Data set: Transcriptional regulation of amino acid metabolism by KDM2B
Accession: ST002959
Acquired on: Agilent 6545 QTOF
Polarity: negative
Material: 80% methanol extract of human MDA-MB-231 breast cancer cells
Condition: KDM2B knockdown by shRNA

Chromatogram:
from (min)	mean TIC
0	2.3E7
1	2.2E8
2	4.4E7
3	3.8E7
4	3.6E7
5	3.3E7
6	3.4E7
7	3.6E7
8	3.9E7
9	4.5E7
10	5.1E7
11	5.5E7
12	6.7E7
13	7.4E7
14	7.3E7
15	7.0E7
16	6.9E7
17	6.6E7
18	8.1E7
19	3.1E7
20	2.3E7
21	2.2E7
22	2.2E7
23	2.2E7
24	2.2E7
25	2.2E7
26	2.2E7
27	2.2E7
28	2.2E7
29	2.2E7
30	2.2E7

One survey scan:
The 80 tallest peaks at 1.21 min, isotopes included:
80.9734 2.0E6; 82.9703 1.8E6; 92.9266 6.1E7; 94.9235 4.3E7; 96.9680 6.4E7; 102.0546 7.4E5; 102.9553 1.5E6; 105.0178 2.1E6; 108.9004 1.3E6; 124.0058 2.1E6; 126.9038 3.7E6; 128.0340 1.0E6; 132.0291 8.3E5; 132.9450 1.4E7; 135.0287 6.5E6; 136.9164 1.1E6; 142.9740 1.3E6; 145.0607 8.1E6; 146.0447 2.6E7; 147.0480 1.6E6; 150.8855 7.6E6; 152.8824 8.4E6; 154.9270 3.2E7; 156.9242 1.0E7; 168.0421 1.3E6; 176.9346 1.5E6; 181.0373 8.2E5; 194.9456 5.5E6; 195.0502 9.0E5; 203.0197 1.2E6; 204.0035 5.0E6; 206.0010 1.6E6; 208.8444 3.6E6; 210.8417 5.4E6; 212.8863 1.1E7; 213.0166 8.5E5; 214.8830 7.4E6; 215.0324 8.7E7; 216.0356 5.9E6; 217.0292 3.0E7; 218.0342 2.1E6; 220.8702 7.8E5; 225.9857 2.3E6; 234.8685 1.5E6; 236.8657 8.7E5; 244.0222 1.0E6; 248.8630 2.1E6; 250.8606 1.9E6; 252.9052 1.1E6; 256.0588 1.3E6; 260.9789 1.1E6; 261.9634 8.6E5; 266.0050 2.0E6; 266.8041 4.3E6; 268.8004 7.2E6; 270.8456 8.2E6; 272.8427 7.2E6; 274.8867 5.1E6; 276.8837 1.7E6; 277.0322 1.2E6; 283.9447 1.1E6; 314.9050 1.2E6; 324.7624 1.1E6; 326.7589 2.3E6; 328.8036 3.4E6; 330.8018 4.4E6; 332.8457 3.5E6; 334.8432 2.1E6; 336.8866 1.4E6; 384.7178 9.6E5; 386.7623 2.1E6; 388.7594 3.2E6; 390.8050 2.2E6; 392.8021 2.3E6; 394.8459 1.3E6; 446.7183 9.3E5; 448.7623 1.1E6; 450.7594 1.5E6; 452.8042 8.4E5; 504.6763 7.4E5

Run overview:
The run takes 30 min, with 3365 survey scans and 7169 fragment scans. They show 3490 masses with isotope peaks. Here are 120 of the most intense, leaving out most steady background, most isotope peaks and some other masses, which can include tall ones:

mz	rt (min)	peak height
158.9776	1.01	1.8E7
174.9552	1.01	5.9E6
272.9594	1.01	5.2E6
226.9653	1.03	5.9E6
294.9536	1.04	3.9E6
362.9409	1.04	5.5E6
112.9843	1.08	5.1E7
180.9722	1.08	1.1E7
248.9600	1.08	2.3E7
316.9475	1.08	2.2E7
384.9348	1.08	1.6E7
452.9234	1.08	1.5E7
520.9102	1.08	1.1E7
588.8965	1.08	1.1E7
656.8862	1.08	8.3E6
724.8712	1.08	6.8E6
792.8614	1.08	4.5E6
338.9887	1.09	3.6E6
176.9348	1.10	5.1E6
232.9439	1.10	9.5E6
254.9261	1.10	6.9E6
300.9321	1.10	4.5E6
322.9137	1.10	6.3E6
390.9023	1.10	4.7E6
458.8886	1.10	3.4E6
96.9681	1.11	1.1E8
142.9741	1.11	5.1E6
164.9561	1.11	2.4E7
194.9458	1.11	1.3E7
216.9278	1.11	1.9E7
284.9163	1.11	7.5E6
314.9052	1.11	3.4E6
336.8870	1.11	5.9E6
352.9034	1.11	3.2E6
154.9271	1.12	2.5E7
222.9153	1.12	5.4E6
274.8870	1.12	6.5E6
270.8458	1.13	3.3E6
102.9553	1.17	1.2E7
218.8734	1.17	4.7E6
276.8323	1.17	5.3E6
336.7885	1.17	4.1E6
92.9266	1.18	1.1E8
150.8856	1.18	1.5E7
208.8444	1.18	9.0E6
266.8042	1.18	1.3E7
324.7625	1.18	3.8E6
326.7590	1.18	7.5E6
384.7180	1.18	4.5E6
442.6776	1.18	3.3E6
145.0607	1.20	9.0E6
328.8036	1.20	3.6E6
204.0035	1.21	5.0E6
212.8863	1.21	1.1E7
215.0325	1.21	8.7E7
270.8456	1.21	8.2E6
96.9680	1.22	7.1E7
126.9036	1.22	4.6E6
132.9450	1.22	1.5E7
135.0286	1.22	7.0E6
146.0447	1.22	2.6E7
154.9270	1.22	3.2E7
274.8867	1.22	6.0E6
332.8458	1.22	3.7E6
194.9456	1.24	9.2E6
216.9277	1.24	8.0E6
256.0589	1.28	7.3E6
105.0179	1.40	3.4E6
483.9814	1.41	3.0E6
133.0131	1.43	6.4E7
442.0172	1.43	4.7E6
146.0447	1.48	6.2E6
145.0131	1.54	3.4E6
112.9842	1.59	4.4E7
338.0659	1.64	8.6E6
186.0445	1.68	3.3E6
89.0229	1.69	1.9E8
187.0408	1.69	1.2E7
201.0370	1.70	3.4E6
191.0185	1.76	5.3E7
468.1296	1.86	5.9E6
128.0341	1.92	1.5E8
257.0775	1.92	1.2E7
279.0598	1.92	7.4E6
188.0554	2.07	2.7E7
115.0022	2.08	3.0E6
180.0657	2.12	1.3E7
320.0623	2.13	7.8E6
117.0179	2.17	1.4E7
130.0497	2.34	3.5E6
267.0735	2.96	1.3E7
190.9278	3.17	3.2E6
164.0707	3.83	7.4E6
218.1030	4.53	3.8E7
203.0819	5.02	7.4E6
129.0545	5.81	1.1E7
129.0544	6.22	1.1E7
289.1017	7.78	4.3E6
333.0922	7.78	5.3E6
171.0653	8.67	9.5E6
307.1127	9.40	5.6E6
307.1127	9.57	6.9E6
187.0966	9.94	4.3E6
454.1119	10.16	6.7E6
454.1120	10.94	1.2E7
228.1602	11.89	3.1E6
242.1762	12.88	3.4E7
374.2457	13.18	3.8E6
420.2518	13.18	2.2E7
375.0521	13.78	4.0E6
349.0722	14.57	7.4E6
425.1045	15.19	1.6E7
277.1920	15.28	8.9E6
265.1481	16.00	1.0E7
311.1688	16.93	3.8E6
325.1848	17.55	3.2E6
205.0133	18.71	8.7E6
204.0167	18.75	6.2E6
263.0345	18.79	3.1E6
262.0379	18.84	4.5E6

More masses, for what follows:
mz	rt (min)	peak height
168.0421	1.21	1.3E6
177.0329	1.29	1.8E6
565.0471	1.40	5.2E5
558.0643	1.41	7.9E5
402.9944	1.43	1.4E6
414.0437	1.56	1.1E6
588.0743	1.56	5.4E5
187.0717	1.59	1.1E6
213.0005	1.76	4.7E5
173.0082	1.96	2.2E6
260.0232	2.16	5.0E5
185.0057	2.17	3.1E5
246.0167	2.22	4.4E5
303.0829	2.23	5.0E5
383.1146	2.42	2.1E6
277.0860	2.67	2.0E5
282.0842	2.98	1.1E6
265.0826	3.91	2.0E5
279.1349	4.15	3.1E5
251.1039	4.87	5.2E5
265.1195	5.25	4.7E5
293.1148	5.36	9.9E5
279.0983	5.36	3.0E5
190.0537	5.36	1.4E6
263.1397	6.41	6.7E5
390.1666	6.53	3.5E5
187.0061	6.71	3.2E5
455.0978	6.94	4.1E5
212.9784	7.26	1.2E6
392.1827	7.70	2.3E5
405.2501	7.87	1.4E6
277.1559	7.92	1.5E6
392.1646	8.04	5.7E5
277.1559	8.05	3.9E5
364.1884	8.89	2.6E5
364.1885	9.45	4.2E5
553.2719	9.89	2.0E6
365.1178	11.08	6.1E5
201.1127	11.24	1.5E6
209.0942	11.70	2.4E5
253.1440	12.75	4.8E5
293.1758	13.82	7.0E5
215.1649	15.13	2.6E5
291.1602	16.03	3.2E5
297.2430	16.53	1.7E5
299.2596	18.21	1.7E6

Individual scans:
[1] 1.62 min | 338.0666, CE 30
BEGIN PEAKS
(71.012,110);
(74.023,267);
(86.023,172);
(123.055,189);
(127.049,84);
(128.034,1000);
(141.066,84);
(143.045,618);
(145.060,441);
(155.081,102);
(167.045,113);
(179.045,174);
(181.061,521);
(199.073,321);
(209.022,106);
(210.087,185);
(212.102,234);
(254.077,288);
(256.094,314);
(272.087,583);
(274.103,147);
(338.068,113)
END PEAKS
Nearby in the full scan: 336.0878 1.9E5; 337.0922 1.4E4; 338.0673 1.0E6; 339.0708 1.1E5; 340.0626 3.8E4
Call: Likely NC(CCC(=O)NC(CS(=O)O)C(=O)NCC(=O)O)C(=O)O or a close isomer (C10H17N3O8S, [M-H]-). Estimated probability 0.70. Class: Carboxylic acids and derivatives.
Fragment ions: m/z 71.012 C3H3O2- | m/z 74.023 C2H4NO2- | m/z 123.055 C6H7N2O- | m/z 127.049 C5H7N2O2- | m/z 128.034 C5H6NO3- | m/z 141.066 C6H9N2O2- | m/z 143.045 C5H7N2O3- | m/z 145.060 C5H9N2O3- | m/z 155.081 C7H11N2O2- | m/z 167.045 C7H7N2O3- | m/z 179.045 C8H7N2O3- | m/z 209.022 C5H9N2O5S- | m/z 210.087 C9H12N3O3- | m/z 212.102 C9H14N3O3- | m/z 254.077 C10H12N3O5- | m/z 272.087 C10H14N3O6- (loss of H2O2S) | m/z 274.103 C10H16N3O6- (loss of O2S)

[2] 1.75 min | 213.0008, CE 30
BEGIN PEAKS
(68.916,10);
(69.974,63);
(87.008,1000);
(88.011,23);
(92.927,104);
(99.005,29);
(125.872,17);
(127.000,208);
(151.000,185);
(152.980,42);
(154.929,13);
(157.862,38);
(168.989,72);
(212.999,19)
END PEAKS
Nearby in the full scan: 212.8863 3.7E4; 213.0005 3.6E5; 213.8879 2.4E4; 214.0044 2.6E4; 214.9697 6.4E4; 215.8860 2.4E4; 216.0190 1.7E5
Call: [M+Na-2H]- of C6H8O7, probably Citric acid, O=C(O)CC(O)(CC(=O)O)C(=O)O. Estimated probability 0.88. Class: Carboxylic acids and derivatives. This ion alone may not settle the call.
Fragment ions: m/z 87.008 C3H3O3- | m/z 127.000 C3H4NaO4- (loss of C3H2O3) | m/z 151.000 C5H4NaO4- (loss of CH2O3) | m/z 152.980 C4H2NaO5- (loss of C2H4O2) | m/z 212.999 C6H6NaO7- (precursor)

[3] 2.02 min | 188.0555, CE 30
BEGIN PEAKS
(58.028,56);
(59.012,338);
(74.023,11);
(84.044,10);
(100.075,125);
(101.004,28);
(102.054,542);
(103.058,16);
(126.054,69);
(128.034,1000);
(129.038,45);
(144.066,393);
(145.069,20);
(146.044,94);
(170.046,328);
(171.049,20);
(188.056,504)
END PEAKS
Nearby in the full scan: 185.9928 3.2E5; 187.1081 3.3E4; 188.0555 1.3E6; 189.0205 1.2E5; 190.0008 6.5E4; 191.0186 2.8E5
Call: [M-H]-, C7H11NO5, O=C(O)C(CCC(=O)O)NC(C)=O, N-acetyl-dl-glutamic acid [level 2]. Compound class: Carboxylic acids and derivatives.
Fragment ions: m/z 59.012 C2H3O2- acetate or sugar cross-ring ion | m/z 74.023 C2H4NO2- glycinate | m/z 84.044 C4H6NO- | m/z 100.075 C5H10NO- (loss of C2O4) | m/z 102.054 C4H8NO2- (loss of C3H2O3) | m/z 126.054 C6H8NO2- (loss of CH2O3) | m/z 128.034 C5H6NO3- (piece *CC(NC(C)=O)C(=O)O) | m/z 144.066 C6H10NO3- (loss of CO2) | m/z 146.044 C5H8NO4- (loss of C2H2O) | m/z 188.056 C7H10NO5- (precursor)

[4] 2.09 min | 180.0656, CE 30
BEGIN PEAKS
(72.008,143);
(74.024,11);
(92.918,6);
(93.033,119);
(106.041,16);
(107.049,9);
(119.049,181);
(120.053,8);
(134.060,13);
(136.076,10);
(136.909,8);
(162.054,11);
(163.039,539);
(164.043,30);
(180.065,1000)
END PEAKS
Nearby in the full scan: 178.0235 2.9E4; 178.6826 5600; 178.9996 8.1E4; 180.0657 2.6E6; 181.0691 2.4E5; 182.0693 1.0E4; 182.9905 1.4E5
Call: [M-H]-, C9H11NO3, NC(Cc1ccc(O)cc1)C(=O)O, Tyrosine [level 2]. (Organic acids and derivatives / Carboxylic acids and derivatives).
Fragment ions: m/z 72.008 C2H2NO2- | m/z 74.024 C2H4NO2- glycinate | m/z 93.033 C6H5O- (piece *c1ccc(O)cc1) | m/z 107.049 C7H7O- (piece *Cc1ccc(O)cc1) | m/z 119.049 C8H7O- (loss of CH3NO2) | m/z 134.060 C8H8NO- (loss of CH2O2) | m/z 136.076 C8H10NO- (loss of CO2) | m/z 162.054 C9H8NO2- (loss of H2O) | m/z 163.039 C9H7O3- (loss of NH3) | m/z 180.065 C9H10NO3- (precursor)

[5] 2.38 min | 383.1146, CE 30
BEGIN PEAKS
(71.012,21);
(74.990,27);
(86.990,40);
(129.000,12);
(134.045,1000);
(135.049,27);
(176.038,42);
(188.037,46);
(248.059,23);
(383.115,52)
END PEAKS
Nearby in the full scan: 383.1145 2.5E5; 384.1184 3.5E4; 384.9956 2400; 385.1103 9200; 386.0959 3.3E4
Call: [M-H]- of S-adenosylhomocysteine (C14H20N6O5S); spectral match. n1cnc(N)c2ncn(C3OC(CSCCC(N)C(=O)O)C(O)C3O)c12. Class: Nucleosides, nucleotides, and analogues > 5-deoxyribonucleosides.
Fragment ions: m/z 71.012 C3H3O2- | m/z 74.990 C2H3OS- | m/z 86.990 C3H3OS- | m/z 129.000 C5H5O2S- | m/z 188.037 C7H10NO3S- | m/z 383.115 C14H19N6O5S- (precursor)

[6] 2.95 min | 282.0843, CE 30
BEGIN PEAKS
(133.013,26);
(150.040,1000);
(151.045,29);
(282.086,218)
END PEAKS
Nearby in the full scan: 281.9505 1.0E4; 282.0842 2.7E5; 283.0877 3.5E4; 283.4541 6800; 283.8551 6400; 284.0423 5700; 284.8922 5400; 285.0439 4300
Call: [M-H]- of C10H13N5O5; best candidate, uncertain: Guanosine, Nc1nc2c(ncn2C2OC(CO)C(O)C2O)c(=O)[nH]1. Estimated probability 0.65. Class: Purine nucleosides.
Candidates for C10H13N5O5 [M-H]-, with the chance of each: Guanosine, Nc1nc2c(ncn2C2OC(CO)C(O)C2O)c(=O)[nH]1: 0.65 | Crotonoside, Nc1nc(O)nc2c1ncn2C1OC(CO)C(O)C1O: 0.06 | something else: 0.29
Fragment ions: m/z 150.040 C5H4N5O-

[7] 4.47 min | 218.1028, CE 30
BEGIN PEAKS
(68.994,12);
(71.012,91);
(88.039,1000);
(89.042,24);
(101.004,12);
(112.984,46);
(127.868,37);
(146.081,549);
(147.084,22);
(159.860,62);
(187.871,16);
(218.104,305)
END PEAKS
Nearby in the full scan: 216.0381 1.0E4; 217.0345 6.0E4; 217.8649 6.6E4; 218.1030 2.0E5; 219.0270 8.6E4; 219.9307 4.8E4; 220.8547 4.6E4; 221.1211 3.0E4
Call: pantothenic acid, CC(C)(CO)C(O)C(=O)NCCC(=O)O; C9H17NO5, [M-H]-. No standard was run. Estimated probability 0.96. Class: Organooxygen compounds.
Candidates for C9H17NO5 [M-H]-, with the chance of each: pantothenic acid, CC(C)(CO)C(O)C(=O)NCCC(=O)O: 0.96 | something else: 0.04
Fragment ions: m/z 71.012 C3H3O2- | m/z 88.039 C3H6NO2- | m/z 146.081 C6H12NO3- (piece *NC(=O)C(O)C(C)(C)CO)

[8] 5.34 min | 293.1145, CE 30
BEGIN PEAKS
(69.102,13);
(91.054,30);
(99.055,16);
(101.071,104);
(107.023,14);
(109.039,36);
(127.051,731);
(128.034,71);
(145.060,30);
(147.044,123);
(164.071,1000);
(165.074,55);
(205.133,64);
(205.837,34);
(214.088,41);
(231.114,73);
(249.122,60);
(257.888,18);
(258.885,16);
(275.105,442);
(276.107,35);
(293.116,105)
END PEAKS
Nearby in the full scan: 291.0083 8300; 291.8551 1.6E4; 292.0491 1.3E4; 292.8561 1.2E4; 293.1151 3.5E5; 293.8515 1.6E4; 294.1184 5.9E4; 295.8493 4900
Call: Likely 4-amino-4-[(1-carboxy-2-phenylethyl)carbamoyl]butanoic acid, NC(CCC(=O)O)C(=O)NC(Cc1ccccc1)C(=O)O or a close isomer (C14H18N2O5, [M-H]-). Estimated probability 0.72. Class: Carboxylic acids and derivatives.
Fragment ions: m/z 101.071 C4H9N2O- | m/z 127.051 C5H7N2O2- | m/z 128.034 C5H6NO3- | m/z 147.044 C9H7O2- | m/z 164.071 C9H10NO2- | m/z 205.133 C12H17N2O- (loss of C2O4) | m/z 249.122 C13H17N2O3- (loss of CO2)

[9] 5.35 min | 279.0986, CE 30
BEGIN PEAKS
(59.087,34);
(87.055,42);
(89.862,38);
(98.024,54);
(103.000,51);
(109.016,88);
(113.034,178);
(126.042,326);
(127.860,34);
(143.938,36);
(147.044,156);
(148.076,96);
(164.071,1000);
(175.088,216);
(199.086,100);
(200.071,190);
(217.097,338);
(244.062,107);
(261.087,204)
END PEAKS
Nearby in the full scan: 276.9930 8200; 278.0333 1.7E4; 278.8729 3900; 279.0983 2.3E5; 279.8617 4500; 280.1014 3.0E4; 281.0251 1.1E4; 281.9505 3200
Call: C13H16N2O5, seen as [M-H]-. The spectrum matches Asp-Phe, NC(CC(=O)O)C(=O)NC(Cc1ccccc1)C(=O)O (MSI level 2). Class: Organic acids and derivatives / Carboxylic acids and derivatives.
Fragment ions: m/z 87.055 C3H7N2O- | m/z 98.024 C4H4NO2- | m/z 113.034 C4H5N2O2- | m/z 126.042 C5H6N2O2-• | m/z 147.044 C9H7O2- (piece *C(Cc1ccccc1)C(=O)O) | m/z 148.076 C9H10NO- | m/z 164.071 C9H10NO2- (piece *NC(Cc1ccccc1)C(=O)O) | m/z 199.086 C12H11N2O- (loss of CH4O4) | m/z 200.071 C12H10NO2- (loss of CH5NO3) | m/z 217.097 C12H13N2O2- (loss of CH2O3)

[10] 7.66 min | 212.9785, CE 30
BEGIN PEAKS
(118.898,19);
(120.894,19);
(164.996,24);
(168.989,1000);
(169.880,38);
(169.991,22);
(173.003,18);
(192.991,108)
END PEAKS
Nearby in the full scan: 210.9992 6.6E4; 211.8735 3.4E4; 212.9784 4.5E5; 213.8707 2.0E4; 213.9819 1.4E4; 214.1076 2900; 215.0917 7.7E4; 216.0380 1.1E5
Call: PFBA, O=C(O)C(F)(F)C(F)(F)C(F)(F)F; C4HF7O2, [M-H]-. No standard was run. Estimated probability 0.94.
Candidates for C4HF7O2 [M-H]-, with the chance of each: PFBA, O=C(O)C(F)(F)C(F)(F)C(F)(F)F: 0.94 | something else: 0.06
Fragment ions: m/z 168.989 C3F7- (loss of CO2)

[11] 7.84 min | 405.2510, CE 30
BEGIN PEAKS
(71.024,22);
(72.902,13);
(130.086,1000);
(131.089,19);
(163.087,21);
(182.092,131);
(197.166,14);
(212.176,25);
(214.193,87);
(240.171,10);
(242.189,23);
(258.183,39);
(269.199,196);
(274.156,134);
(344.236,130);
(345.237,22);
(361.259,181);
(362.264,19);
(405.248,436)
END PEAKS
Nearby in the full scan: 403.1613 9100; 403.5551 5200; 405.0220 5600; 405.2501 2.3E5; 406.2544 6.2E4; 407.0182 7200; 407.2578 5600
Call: Tentatively Phe-Lys-Ile, CCC(C)C(NC(=O)C(CCCCN)NC(=O)C(N)Cc1ccccc1)C(=O)O or a related isomer (C21H34N4O4, [M-H]-). Estimated probability 0.53. Class: Polypeptides.
Candidates for C21H34N4O4 [M-H]-, with the chance of each: Phe-Lys-Ile, CCC(C)C(NC(=O)C(CCCCN)NC(=O)C(N)Cc1ccccc1)C(=O)O: 0.16 | Phe-Lys-Leu, CC(C)CC(NC(=O)C(CCCCN)NC(=O)C(N)Cc1ccccc1)C(=O)O: 0.08 | something else: 0.76
Fragment ions: m/z 130.086 C6H12NO2- | m/z 182.092 C8H12N3O2- | m/z 269.199 C18H25N2- | m/z 274.156 C17H22O3-• | m/z 361.259 C20H33N4O2- (loss of CO2) | m/z 405.248 C21H33N4O4- (precursor)

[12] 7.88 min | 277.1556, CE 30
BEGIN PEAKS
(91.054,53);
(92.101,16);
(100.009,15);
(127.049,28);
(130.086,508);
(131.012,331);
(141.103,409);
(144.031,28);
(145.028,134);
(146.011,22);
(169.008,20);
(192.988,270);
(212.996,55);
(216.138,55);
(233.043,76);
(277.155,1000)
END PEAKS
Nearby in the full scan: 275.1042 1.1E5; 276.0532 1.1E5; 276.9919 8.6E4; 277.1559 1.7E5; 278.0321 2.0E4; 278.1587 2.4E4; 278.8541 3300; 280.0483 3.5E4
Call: Likely H-Phe-Leu-OH, CC(C)CC(NC(=O)C(N)Cc1ccccc1)C(=O)O or a close isomer (C15H22N2O3, [M-H]-). Estimated probability 0.74. Class: Carboxylic acids and derivatives.
Candidates for C15H22N2O3 [M-H]-, with the chance of each: H-Phe-Leu-OH, CC(C)CC(NC(=O)C(N)Cc1ccccc1)C(=O)O: 0.16 | Phenylalanylisoleucine, CCC(C)C(NC(=O)C(N)Cc1ccccc1)C(=O)O: 0.12 | something else: 0.72
Fragment ions: m/z 91.054 C7H7- | m/z 127.049 C5H7N2O2- | m/z 130.086 C6H12NO2- | m/z 141.103 C7H13N2O- | m/z 145.028 C9H5O2- | m/z 216.138 C14H18NO- (loss of CH3NO2) | m/z 277.155 C15H21N2O3- (precursor)

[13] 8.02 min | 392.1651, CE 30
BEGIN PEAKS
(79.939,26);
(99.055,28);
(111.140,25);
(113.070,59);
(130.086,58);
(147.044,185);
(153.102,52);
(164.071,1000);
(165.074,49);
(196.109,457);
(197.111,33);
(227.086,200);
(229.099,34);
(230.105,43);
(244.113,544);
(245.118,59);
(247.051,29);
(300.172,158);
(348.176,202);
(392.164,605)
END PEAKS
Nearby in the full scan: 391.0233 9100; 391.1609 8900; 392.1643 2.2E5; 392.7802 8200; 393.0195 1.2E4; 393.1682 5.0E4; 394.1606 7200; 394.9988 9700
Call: Tentatively Pro-Met-Phe, CSCCC(NC(=O)C1CCCN1)C(=O)NC(Cc1ccccc1)C(=O)O or a related isomer (C19H27N3O4S, [M-H]-). Estimated probability 0.67. Class: Carboxylic acids and derivatives.
Fragment ions: m/z 113.070 C5H9N2O- | m/z 130.086 C6H12NO2- | m/z 147.044 C9H7O2- | m/z 153.102 C8H13N2O- | m/z 164.071 C9H10NO2- | m/z 196.109 C11H16O3-• | m/z 227.086 C18H11- | m/z 392.164 C19H26N3O4S- (precursor)

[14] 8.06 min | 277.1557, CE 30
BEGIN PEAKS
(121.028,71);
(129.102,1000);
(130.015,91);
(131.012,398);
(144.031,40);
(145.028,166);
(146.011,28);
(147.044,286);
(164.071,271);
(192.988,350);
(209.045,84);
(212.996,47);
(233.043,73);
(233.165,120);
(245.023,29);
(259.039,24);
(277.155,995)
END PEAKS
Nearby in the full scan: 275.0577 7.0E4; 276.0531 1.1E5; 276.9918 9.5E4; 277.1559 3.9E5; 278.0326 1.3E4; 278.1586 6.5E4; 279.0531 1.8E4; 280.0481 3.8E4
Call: Likely H-Ile-Phe, CCC(C)C(N)C(=O)NC(Cc1ccccc1)C(=O)O or a close isomer (C15H22N2O3, [M-H]-). Estimated probability 0.75. Class: Carboxylic acids and derivatives.
Fragment ions: m/z 121.028 C7H5O2- | m/z 129.102 C6H13N2O- | m/z 145.028 C9H5O2- | m/z 147.044 C9H7O2- | m/z 164.071 C9H10NO2- | m/z 233.165 C14H21N2O- (loss of CO2) | m/z 277.155 C15H21N2O3- (precursor)

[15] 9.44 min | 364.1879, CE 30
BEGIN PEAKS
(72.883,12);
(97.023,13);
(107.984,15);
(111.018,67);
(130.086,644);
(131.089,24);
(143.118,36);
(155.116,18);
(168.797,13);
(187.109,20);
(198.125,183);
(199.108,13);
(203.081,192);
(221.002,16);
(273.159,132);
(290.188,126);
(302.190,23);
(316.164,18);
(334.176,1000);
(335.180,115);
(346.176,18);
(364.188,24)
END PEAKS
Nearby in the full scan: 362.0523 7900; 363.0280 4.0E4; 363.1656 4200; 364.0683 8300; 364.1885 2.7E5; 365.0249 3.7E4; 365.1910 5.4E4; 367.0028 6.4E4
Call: Tentatively Phe-Ser-Leu, CC(C)CC(NC(=O)C(CO)NC(=O)C(N)Cc1ccccc1)C(=O)O or a related isomer (C18H27N3O5, [M-H]-). Estimated probability 0.52. Class: Polypeptides.
Candidates for C18H27N3O5 [M-H]-, with the chance of each: Phe-Ser-Leu, CC(C)CC(NC(=O)C(CO)NC(=O)C(N)Cc1ccccc1)C(=O)O: 0.13 | Phe-Ser-Ile, CCC(C)C(NC(=O)C(CO)NC(=O)C(N)Cc1ccccc1)C(=O)O: 0.11 | something else: 0.76
Fragment ions: m/z 111.018 C4H3N2O2- | m/z 130.086 C6H12NO2- | m/z 203.081 C11H11N2O2- | m/z 273.159 C16H21N2O2- (loss of C2H5NO3) | m/z 334.176 C17H24N3O4- (loss of CH2O) | m/z 364.188 C18H26N3O5- (precursor)

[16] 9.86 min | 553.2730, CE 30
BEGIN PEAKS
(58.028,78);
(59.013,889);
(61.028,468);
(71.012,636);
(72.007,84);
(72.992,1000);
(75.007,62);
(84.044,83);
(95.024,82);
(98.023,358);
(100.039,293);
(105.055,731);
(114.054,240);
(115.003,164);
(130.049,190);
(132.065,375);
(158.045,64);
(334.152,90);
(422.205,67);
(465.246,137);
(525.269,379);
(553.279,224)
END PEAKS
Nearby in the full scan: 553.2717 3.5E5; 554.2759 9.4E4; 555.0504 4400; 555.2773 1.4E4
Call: [M-H]- of C22H42N4O12; best candidate, uncertain: [N-]=[N+]=NCCOCCOCCOCCOCCOCCOCCOCCOCCNC(=O)COCC(=O)O. Estimated probability 0.64.
Candidates for C22H42N4O12 [M-H]-, with the chance of each: [N-]=[N+]=NCCOCCOCCOCCOCCOCCOCCOCCOCCNC(=O)COCC(=O)O: 0.64 | something else: 0.36
Fragment ions: m/z 59.013 C2H3O2- | m/z 61.028 C2H5O2- | m/z 71.012 C3H3O2- | m/z 72.992 C2HO3- | m/z 75.007 C2H3O3- | m/z 84.044 C4H6NO- | m/z 95.024 C4H3N2O- | m/z 98.023 C4H4NO2- | m/z 100.039 C4H6NO2- | m/z 105.055 C4H9O3- | m/z 114.054 C5H8NO2- | m/z 115.003 C4H3O4- | m/z 130.049 C5H8NO3- | m/z 132.065 C5H10NO3- | m/z 158.045 C6H8NO4-

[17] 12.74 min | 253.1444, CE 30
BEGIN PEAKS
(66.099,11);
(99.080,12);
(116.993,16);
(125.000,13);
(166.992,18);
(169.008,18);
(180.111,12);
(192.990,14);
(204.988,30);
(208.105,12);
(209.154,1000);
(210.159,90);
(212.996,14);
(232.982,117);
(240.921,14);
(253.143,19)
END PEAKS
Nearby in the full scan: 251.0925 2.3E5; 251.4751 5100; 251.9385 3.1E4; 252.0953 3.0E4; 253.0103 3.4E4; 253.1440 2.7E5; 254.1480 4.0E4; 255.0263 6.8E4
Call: [M-H]- of C14H22O4; best candidate, uncertain: C=C1C(=O)OC(CCCCCCCC)C1C(=O)O. Estimated probability 0.67.
Candidates for C14H22O4 [M-H]-, with the chance of each: C=C1C(=O)OC(CCCCCCCC)C1C(=O)O: 0.67 | 4-octyl-3,3a,4,6a-tetrahydrofuro[2,3-c]furan-2,6-dione, CCCCCCCCC1OC(=O)C2OC(=O)CC12: 0.03 | something else: 0.30
Fragment ions: m/z 209.154 C13H21O2- (loss of CO2) | m/z 253.143 C14H21O4- (precursor)

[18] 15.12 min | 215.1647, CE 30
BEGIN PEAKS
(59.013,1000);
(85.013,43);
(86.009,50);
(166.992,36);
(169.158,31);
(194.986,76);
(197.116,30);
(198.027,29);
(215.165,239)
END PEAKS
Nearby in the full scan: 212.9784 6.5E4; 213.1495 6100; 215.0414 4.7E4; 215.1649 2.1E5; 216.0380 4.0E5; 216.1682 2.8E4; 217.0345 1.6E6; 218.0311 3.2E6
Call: Likely 3-hydroxylauric acid, CCCCCCCCCC(O)CC(=O)O or a close isomer (C12H24O3, [M-H]-). Estimated probability 0.73.
Fragment ions: m/z 59.013 C2H3O2- | m/z 215.165 C12H23O3- (precursor)

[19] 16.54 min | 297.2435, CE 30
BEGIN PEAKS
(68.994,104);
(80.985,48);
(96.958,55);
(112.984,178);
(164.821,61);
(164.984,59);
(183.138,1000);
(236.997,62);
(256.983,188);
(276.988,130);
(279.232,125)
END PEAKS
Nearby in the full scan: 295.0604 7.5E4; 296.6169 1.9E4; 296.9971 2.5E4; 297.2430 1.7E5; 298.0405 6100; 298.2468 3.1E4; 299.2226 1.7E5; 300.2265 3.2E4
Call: Tentatively the lipid FA 18:1;O (C18H34O3, [M-H]-). A better scan would help confirm this. Estimated probability 0.55.
Fragment ions: m/z 183.138 C11H19O2- | m/z 279.232 C18H31O2- (loss of H2O)

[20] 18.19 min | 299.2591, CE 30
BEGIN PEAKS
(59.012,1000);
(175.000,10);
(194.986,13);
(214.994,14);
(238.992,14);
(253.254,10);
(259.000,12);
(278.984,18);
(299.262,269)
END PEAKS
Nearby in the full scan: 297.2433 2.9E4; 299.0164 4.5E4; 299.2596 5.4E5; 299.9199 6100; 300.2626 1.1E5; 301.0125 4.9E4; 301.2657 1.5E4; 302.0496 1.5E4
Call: Tentatively 3-hydroxyoctadecanoate, CCCCCCCCCCCCCCCC(O)CC(=O)O or a related isomer (C18H36O3, [M-H]-). Estimated probability 0.68. Class: Fatty Acyls.
Candidates for C18H36O3 [M-H]-, with the chance of each: 3-hydroxyoctadecanoate, CCCCCCCCCCCCCCCC(O)CC(=O)O: 0.27 | something else: 0.73
Fragment ions: m/z 59.012 C2H3O2-

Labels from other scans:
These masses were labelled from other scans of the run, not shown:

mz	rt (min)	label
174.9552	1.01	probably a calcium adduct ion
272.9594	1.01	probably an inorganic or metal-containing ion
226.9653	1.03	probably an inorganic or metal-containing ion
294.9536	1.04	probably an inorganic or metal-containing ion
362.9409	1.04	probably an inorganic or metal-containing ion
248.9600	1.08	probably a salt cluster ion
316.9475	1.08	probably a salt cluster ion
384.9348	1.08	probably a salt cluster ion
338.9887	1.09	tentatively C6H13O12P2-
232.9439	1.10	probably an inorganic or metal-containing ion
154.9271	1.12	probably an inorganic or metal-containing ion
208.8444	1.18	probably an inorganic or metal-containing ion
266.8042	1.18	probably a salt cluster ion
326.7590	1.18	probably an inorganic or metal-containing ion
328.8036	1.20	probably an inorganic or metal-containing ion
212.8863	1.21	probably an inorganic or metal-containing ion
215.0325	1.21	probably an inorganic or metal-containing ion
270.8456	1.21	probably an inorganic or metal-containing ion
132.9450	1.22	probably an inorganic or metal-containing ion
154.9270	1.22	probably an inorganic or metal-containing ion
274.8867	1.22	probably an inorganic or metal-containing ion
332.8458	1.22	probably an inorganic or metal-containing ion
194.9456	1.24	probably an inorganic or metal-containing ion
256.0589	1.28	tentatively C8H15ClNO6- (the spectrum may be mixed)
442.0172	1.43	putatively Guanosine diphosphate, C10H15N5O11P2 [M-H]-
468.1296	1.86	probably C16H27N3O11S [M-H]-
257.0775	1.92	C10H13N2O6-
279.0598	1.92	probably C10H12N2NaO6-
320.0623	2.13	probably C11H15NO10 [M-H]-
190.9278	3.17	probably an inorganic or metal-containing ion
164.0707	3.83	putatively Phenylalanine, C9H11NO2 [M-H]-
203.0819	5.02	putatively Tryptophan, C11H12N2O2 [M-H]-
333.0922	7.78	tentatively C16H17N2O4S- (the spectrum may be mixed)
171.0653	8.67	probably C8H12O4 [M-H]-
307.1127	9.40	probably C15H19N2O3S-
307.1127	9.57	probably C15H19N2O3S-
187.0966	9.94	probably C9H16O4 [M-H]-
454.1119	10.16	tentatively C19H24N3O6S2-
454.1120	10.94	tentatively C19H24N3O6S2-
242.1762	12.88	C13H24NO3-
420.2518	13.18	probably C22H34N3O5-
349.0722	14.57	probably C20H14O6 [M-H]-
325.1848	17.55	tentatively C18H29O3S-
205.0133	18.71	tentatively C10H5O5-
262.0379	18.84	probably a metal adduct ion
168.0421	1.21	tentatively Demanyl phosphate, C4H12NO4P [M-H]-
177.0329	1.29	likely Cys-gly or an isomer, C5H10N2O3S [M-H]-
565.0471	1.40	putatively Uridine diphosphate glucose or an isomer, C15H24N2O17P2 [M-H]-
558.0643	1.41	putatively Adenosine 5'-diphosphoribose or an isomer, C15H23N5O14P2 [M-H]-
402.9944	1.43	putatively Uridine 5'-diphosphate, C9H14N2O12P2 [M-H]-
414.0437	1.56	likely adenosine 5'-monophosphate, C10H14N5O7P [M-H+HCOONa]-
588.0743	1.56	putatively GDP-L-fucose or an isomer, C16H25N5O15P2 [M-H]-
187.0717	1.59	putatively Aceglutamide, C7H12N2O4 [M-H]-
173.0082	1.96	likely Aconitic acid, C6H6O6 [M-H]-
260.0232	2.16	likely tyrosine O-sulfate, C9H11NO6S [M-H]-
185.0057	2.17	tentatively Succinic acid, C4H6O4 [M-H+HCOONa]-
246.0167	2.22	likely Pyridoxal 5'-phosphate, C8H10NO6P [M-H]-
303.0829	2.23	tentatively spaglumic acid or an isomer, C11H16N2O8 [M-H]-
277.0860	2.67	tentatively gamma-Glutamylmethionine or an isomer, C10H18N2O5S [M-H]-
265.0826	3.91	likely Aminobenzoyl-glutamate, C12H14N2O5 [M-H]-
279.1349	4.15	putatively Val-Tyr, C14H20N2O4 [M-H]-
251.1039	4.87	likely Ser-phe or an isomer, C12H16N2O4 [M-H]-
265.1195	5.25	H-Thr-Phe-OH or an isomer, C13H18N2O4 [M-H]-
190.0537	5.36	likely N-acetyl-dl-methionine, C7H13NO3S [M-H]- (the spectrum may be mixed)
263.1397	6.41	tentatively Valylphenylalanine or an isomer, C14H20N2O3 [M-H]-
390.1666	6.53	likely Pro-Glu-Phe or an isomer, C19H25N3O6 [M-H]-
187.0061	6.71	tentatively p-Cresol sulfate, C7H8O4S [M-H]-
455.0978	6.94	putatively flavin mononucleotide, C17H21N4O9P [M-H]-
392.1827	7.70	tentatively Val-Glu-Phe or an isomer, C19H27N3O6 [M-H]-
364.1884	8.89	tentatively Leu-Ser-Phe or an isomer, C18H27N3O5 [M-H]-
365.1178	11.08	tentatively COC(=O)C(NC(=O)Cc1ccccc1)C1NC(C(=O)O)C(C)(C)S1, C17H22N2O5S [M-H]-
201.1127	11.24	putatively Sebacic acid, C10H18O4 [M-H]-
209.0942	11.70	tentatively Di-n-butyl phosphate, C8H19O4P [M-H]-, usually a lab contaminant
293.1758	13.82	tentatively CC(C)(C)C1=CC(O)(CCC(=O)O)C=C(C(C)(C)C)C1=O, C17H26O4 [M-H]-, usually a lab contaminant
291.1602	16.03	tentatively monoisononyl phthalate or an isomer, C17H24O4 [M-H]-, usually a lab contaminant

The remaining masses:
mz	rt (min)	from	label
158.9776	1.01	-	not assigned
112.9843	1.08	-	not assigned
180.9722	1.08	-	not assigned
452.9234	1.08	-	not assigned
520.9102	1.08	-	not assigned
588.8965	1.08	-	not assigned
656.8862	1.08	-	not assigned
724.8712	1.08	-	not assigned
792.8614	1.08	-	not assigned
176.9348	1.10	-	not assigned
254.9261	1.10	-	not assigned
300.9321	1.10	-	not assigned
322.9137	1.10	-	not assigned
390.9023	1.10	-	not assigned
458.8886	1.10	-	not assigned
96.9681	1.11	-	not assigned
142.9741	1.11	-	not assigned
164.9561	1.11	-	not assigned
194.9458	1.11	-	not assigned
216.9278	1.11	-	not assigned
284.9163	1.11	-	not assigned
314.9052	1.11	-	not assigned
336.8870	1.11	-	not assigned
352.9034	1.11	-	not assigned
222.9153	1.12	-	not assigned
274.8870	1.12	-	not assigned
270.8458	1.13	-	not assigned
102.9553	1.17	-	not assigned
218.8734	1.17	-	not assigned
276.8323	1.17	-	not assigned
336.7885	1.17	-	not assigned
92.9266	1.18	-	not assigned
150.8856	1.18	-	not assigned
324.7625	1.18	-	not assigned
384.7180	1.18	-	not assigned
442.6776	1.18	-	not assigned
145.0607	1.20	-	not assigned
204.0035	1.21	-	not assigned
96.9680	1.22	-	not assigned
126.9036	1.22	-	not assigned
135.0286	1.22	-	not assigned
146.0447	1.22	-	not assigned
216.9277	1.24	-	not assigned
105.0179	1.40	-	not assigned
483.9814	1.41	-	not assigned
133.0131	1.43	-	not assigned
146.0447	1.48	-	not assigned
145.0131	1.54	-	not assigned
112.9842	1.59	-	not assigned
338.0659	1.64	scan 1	likely NC(CCC(=O)NC(CS(=O)O)C(=O)NCC(=O)O)C(=O)O or an isomer, C10H17N3O8S [M-H]-
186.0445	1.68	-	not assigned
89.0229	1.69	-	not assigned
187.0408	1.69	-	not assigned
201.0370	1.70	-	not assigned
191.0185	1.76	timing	probably [M-H]- of the molecule that gives 213.0005 (likely Citric acid)
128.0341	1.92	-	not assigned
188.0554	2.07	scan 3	putatively N-acetyl-dl-glutamic acid, C7H11NO5 [M-H]-
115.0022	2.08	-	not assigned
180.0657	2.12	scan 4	putatively Tyrosine, C9H11NO3 [M-H]-
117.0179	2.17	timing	probably [M-H]- of the molecule that gives 185.0057 (tentatively Succinic acid)
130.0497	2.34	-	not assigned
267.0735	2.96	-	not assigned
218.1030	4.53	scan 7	pantothenic acid, C9H17NO5 [M-H]-
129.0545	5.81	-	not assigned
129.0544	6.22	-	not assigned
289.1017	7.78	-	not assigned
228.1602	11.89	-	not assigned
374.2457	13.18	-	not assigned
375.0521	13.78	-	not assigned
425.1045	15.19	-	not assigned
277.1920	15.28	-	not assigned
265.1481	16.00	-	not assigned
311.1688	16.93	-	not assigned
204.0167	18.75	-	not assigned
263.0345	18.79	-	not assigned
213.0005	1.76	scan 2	likely Citric acid, C6H8O7 [M+Na-2H]-
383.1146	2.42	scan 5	putatively S-adenosylhomocysteine, C14H20N6O5S [M-H]-
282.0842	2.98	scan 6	tentatively Guanosine, C10H13N5O5 [M-H]-
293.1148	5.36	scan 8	likely 4-amino-4-[(1-carboxy-2-phenylethyl)carbamoyl]butanoic acid or an isomer, C14H18N2O5 [M-H]-
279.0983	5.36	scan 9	putatively Asp-Phe, C13H16N2O5 [M-H]-
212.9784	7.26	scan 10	PFBA, C4HF7O2 [M-H]-, usually a lab contaminant
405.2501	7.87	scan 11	tentatively Phe-Lys-Ile or an isomer, C21H34N4O4 [M-H]-
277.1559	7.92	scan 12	likely H-Phe-Leu-OH or an isomer, C15H22N2O3 [M-H]-
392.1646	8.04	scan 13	tentatively Pro-Met-Phe or an isomer, C19H27N3O4S [M-H]-
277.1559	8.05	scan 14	likely H-Ile-Phe or an isomer, C15H22N2O3 [M-H]-
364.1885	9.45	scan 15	tentatively Phe-Ser-Leu or an isomer, C18H27N3O5 [M-H]-
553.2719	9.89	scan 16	tentatively [N-]=[N+]=NCCOCCOCCOCCOCCOCCOCCOCCOCCNC(=O)COCC(=O)O, C22H42N4O12 [M-H]-, usually a lab contaminant
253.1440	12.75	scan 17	tentatively C=C1C(=O)OC(CCCCCCCC)C1C(=O)O, C14H22O4 [M-H]-
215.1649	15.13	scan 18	likely 3-hydroxylauric acid or an isomer, C12H24O3 [M-H]-
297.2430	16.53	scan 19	tentatively FA 18:1;O, C18H34O3 [M-H]-
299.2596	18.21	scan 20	tentatively 3-hydroxyoctadecanoate or an isomer, C18H36O3 [M-H]-

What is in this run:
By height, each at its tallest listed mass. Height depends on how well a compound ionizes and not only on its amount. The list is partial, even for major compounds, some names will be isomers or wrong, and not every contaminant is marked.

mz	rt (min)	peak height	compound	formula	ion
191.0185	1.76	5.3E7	likely Citric acid	C6H8O7	probably [M-H]-
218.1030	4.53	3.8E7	pantothenic acid	C9H17NO5	[M-H]-
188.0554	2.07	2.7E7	putatively N-acetyl-dl-glutamic acid	C7H11NO5	[M-H]-
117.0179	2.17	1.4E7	tentatively Succinic acid	C4H6O4	probably [M-H]-
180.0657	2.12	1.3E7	putatively Tyrosine	C9H11NO3	[M-H]-
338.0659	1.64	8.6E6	likely NC(CCC(=O)NC(CS(=O)O)C(=O)NCC(=O)O)C(=O)O or an isomer	C10H17N3O8S	[M-H]-
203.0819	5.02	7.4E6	putatively Tryptophan	C11H12N2O2	[M-H]-
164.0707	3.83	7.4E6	putatively Phenylalanine	C9H11NO2	[M-H]-
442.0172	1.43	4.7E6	putatively Guanosine diphosphate	C10H15N5O11P2	[M-H]-
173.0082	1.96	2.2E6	likely Aconitic acid	C6H6O6	[M-H]-
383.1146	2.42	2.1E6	putatively S-adenosylhomocysteine	C14H20N6O5S	[M-H]-
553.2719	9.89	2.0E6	tentatively [N-]=[N+]=NCCOCCOCCOCCOCCOCCOCCOCCOCCNC(=O)COCC(=O)O, usually a lab contaminant	C22H42N4O12	[M-H]-
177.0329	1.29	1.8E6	likely Cys-gly or an isomer	C5H10N2O3S	[M-H]-
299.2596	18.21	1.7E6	tentatively 3-hydroxyoctadecanoate or an isomer	C18H36O3	[M-H]-
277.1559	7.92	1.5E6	likely H-Phe-Leu-OH or an isomer	C15H22N2O3	[M-H]-
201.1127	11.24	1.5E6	putatively Sebacic acid	C10H18O4	[M-H]-
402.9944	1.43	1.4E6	putatively Uridine 5'-diphosphate	C9H14N2O12P2	[M-H]-
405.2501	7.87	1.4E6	tentatively Phe-Lys-Ile or an isomer	C21H34N4O4	[M-H]-
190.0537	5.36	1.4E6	likely N-acetyl-dl-methionine (the spectrum may be mixed)	C7H13NO3S	[M-H]-
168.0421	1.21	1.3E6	tentatively Demanyl phosphate	C4H12NO4P	[M-H]-
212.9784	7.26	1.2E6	PFBA, usually a lab contaminant	C4HF7O2	[M-H]-
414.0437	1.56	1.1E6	likely adenosine 5'-monophosphate	C10H14N5O7P	[M-H+HCOONa]-
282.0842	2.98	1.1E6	tentatively Guanosine	C10H13N5O5	[M-H]-
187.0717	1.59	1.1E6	putatively Aceglutamide	C7H12N2O4	[M-H]-
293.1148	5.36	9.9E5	likely 4-amino-4-[(1-carboxy-2-phenylethyl)carbamoyl]butanoic acid or an isomer	C14H18N2O5	[M-H]-
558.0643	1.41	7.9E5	putatively Adenosine 5'-diphosphoribose or an isomer	C15H23N5O14P2	[M-H]-
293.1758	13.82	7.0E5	tentatively CC(C)(C)C1=CC(O)(CCC(=O)O)C=C(C(C)(C)C)C1=O, usually a lab contaminant	C17H26O4	[M-H]-
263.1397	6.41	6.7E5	tentatively Valylphenylalanine or an isomer	C14H20N2O3	[M-H]-
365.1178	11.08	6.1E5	tentatively COC(=O)C(NC(=O)Cc1ccccc1)C1NC(C(=O)O)C(C)(C)S1	C17H22N2O5S	[M-H]-
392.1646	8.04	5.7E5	tentatively Pro-Met-Phe or an isomer	C19H27N3O4S	[M-H]-
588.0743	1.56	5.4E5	putatively GDP-L-fucose or an isomer	C16H25N5O15P2	[M-H]-
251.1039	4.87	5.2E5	likely Ser-phe or an isomer	C12H16N2O4	[M-H]-
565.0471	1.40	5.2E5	putatively Uridine diphosphate glucose or an isomer	C15H24N2O17P2	[M-H]-
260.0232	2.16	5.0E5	likely tyrosine O-sulfate	C9H11NO6S	[M-H]-
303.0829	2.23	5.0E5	tentatively spaglumic acid or an isomer	C11H16N2O8	[M-H]-
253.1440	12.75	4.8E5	tentatively C=C1C(=O)OC(CCCCCCCC)C1C(=O)O	C14H22O4	[M-H]-
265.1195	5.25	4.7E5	H-Thr-Phe-OH or an isomer	C13H18N2O4	[M-H]-
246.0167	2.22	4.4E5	likely Pyridoxal 5'-phosphate	C8H10NO6P	[M-H]-
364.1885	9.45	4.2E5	tentatively Phe-Ser-Leu or an isomer	C18H27N3O5	[M-H]-
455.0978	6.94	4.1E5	putatively flavin mononucleotide	C17H21N4O9P	[M-H]-
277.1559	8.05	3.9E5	likely H-Ile-Phe or an isomer	C15H22N2O3	[M-H]-
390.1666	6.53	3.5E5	likely Pro-Glu-Phe or an isomer	C19H25N3O6	[M-H]-
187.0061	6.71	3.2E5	tentatively p-Cresol sulfate	C7H8O4S	[M-H]-
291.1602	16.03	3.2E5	tentatively monoisononyl phthalate or an isomer, usually a lab contaminant	C17H24O4	[M-H]-
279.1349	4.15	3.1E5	putatively Val-Tyr	C14H20N2O4	[M-H]-
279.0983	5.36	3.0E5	putatively Asp-Phe	C13H16N2O5	[M-H]-
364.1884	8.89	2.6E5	tentatively Leu-Ser-Phe or an isomer	C18H27N3O5	[M-H]-
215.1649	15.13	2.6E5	likely 3-hydroxylauric acid or an isomer	C12H24O3	[M-H]-
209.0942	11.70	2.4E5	tentatively Di-n-butyl phosphate, usually a lab contaminant	C8H19O4P	[M-H]-
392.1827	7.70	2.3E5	tentatively Val-Glu-Phe or an isomer	C19H27N3O6	[M-H]-
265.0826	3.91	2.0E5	likely Aminobenzoyl-glutamate	C12H14N2O5	[M-H]-
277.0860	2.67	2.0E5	tentatively gamma-Glutamylmethionine or an isomer	C10H18N2O5S	[M-H]-
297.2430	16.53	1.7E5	tentatively FA 18:1;O	C18H34O3	[M-H]-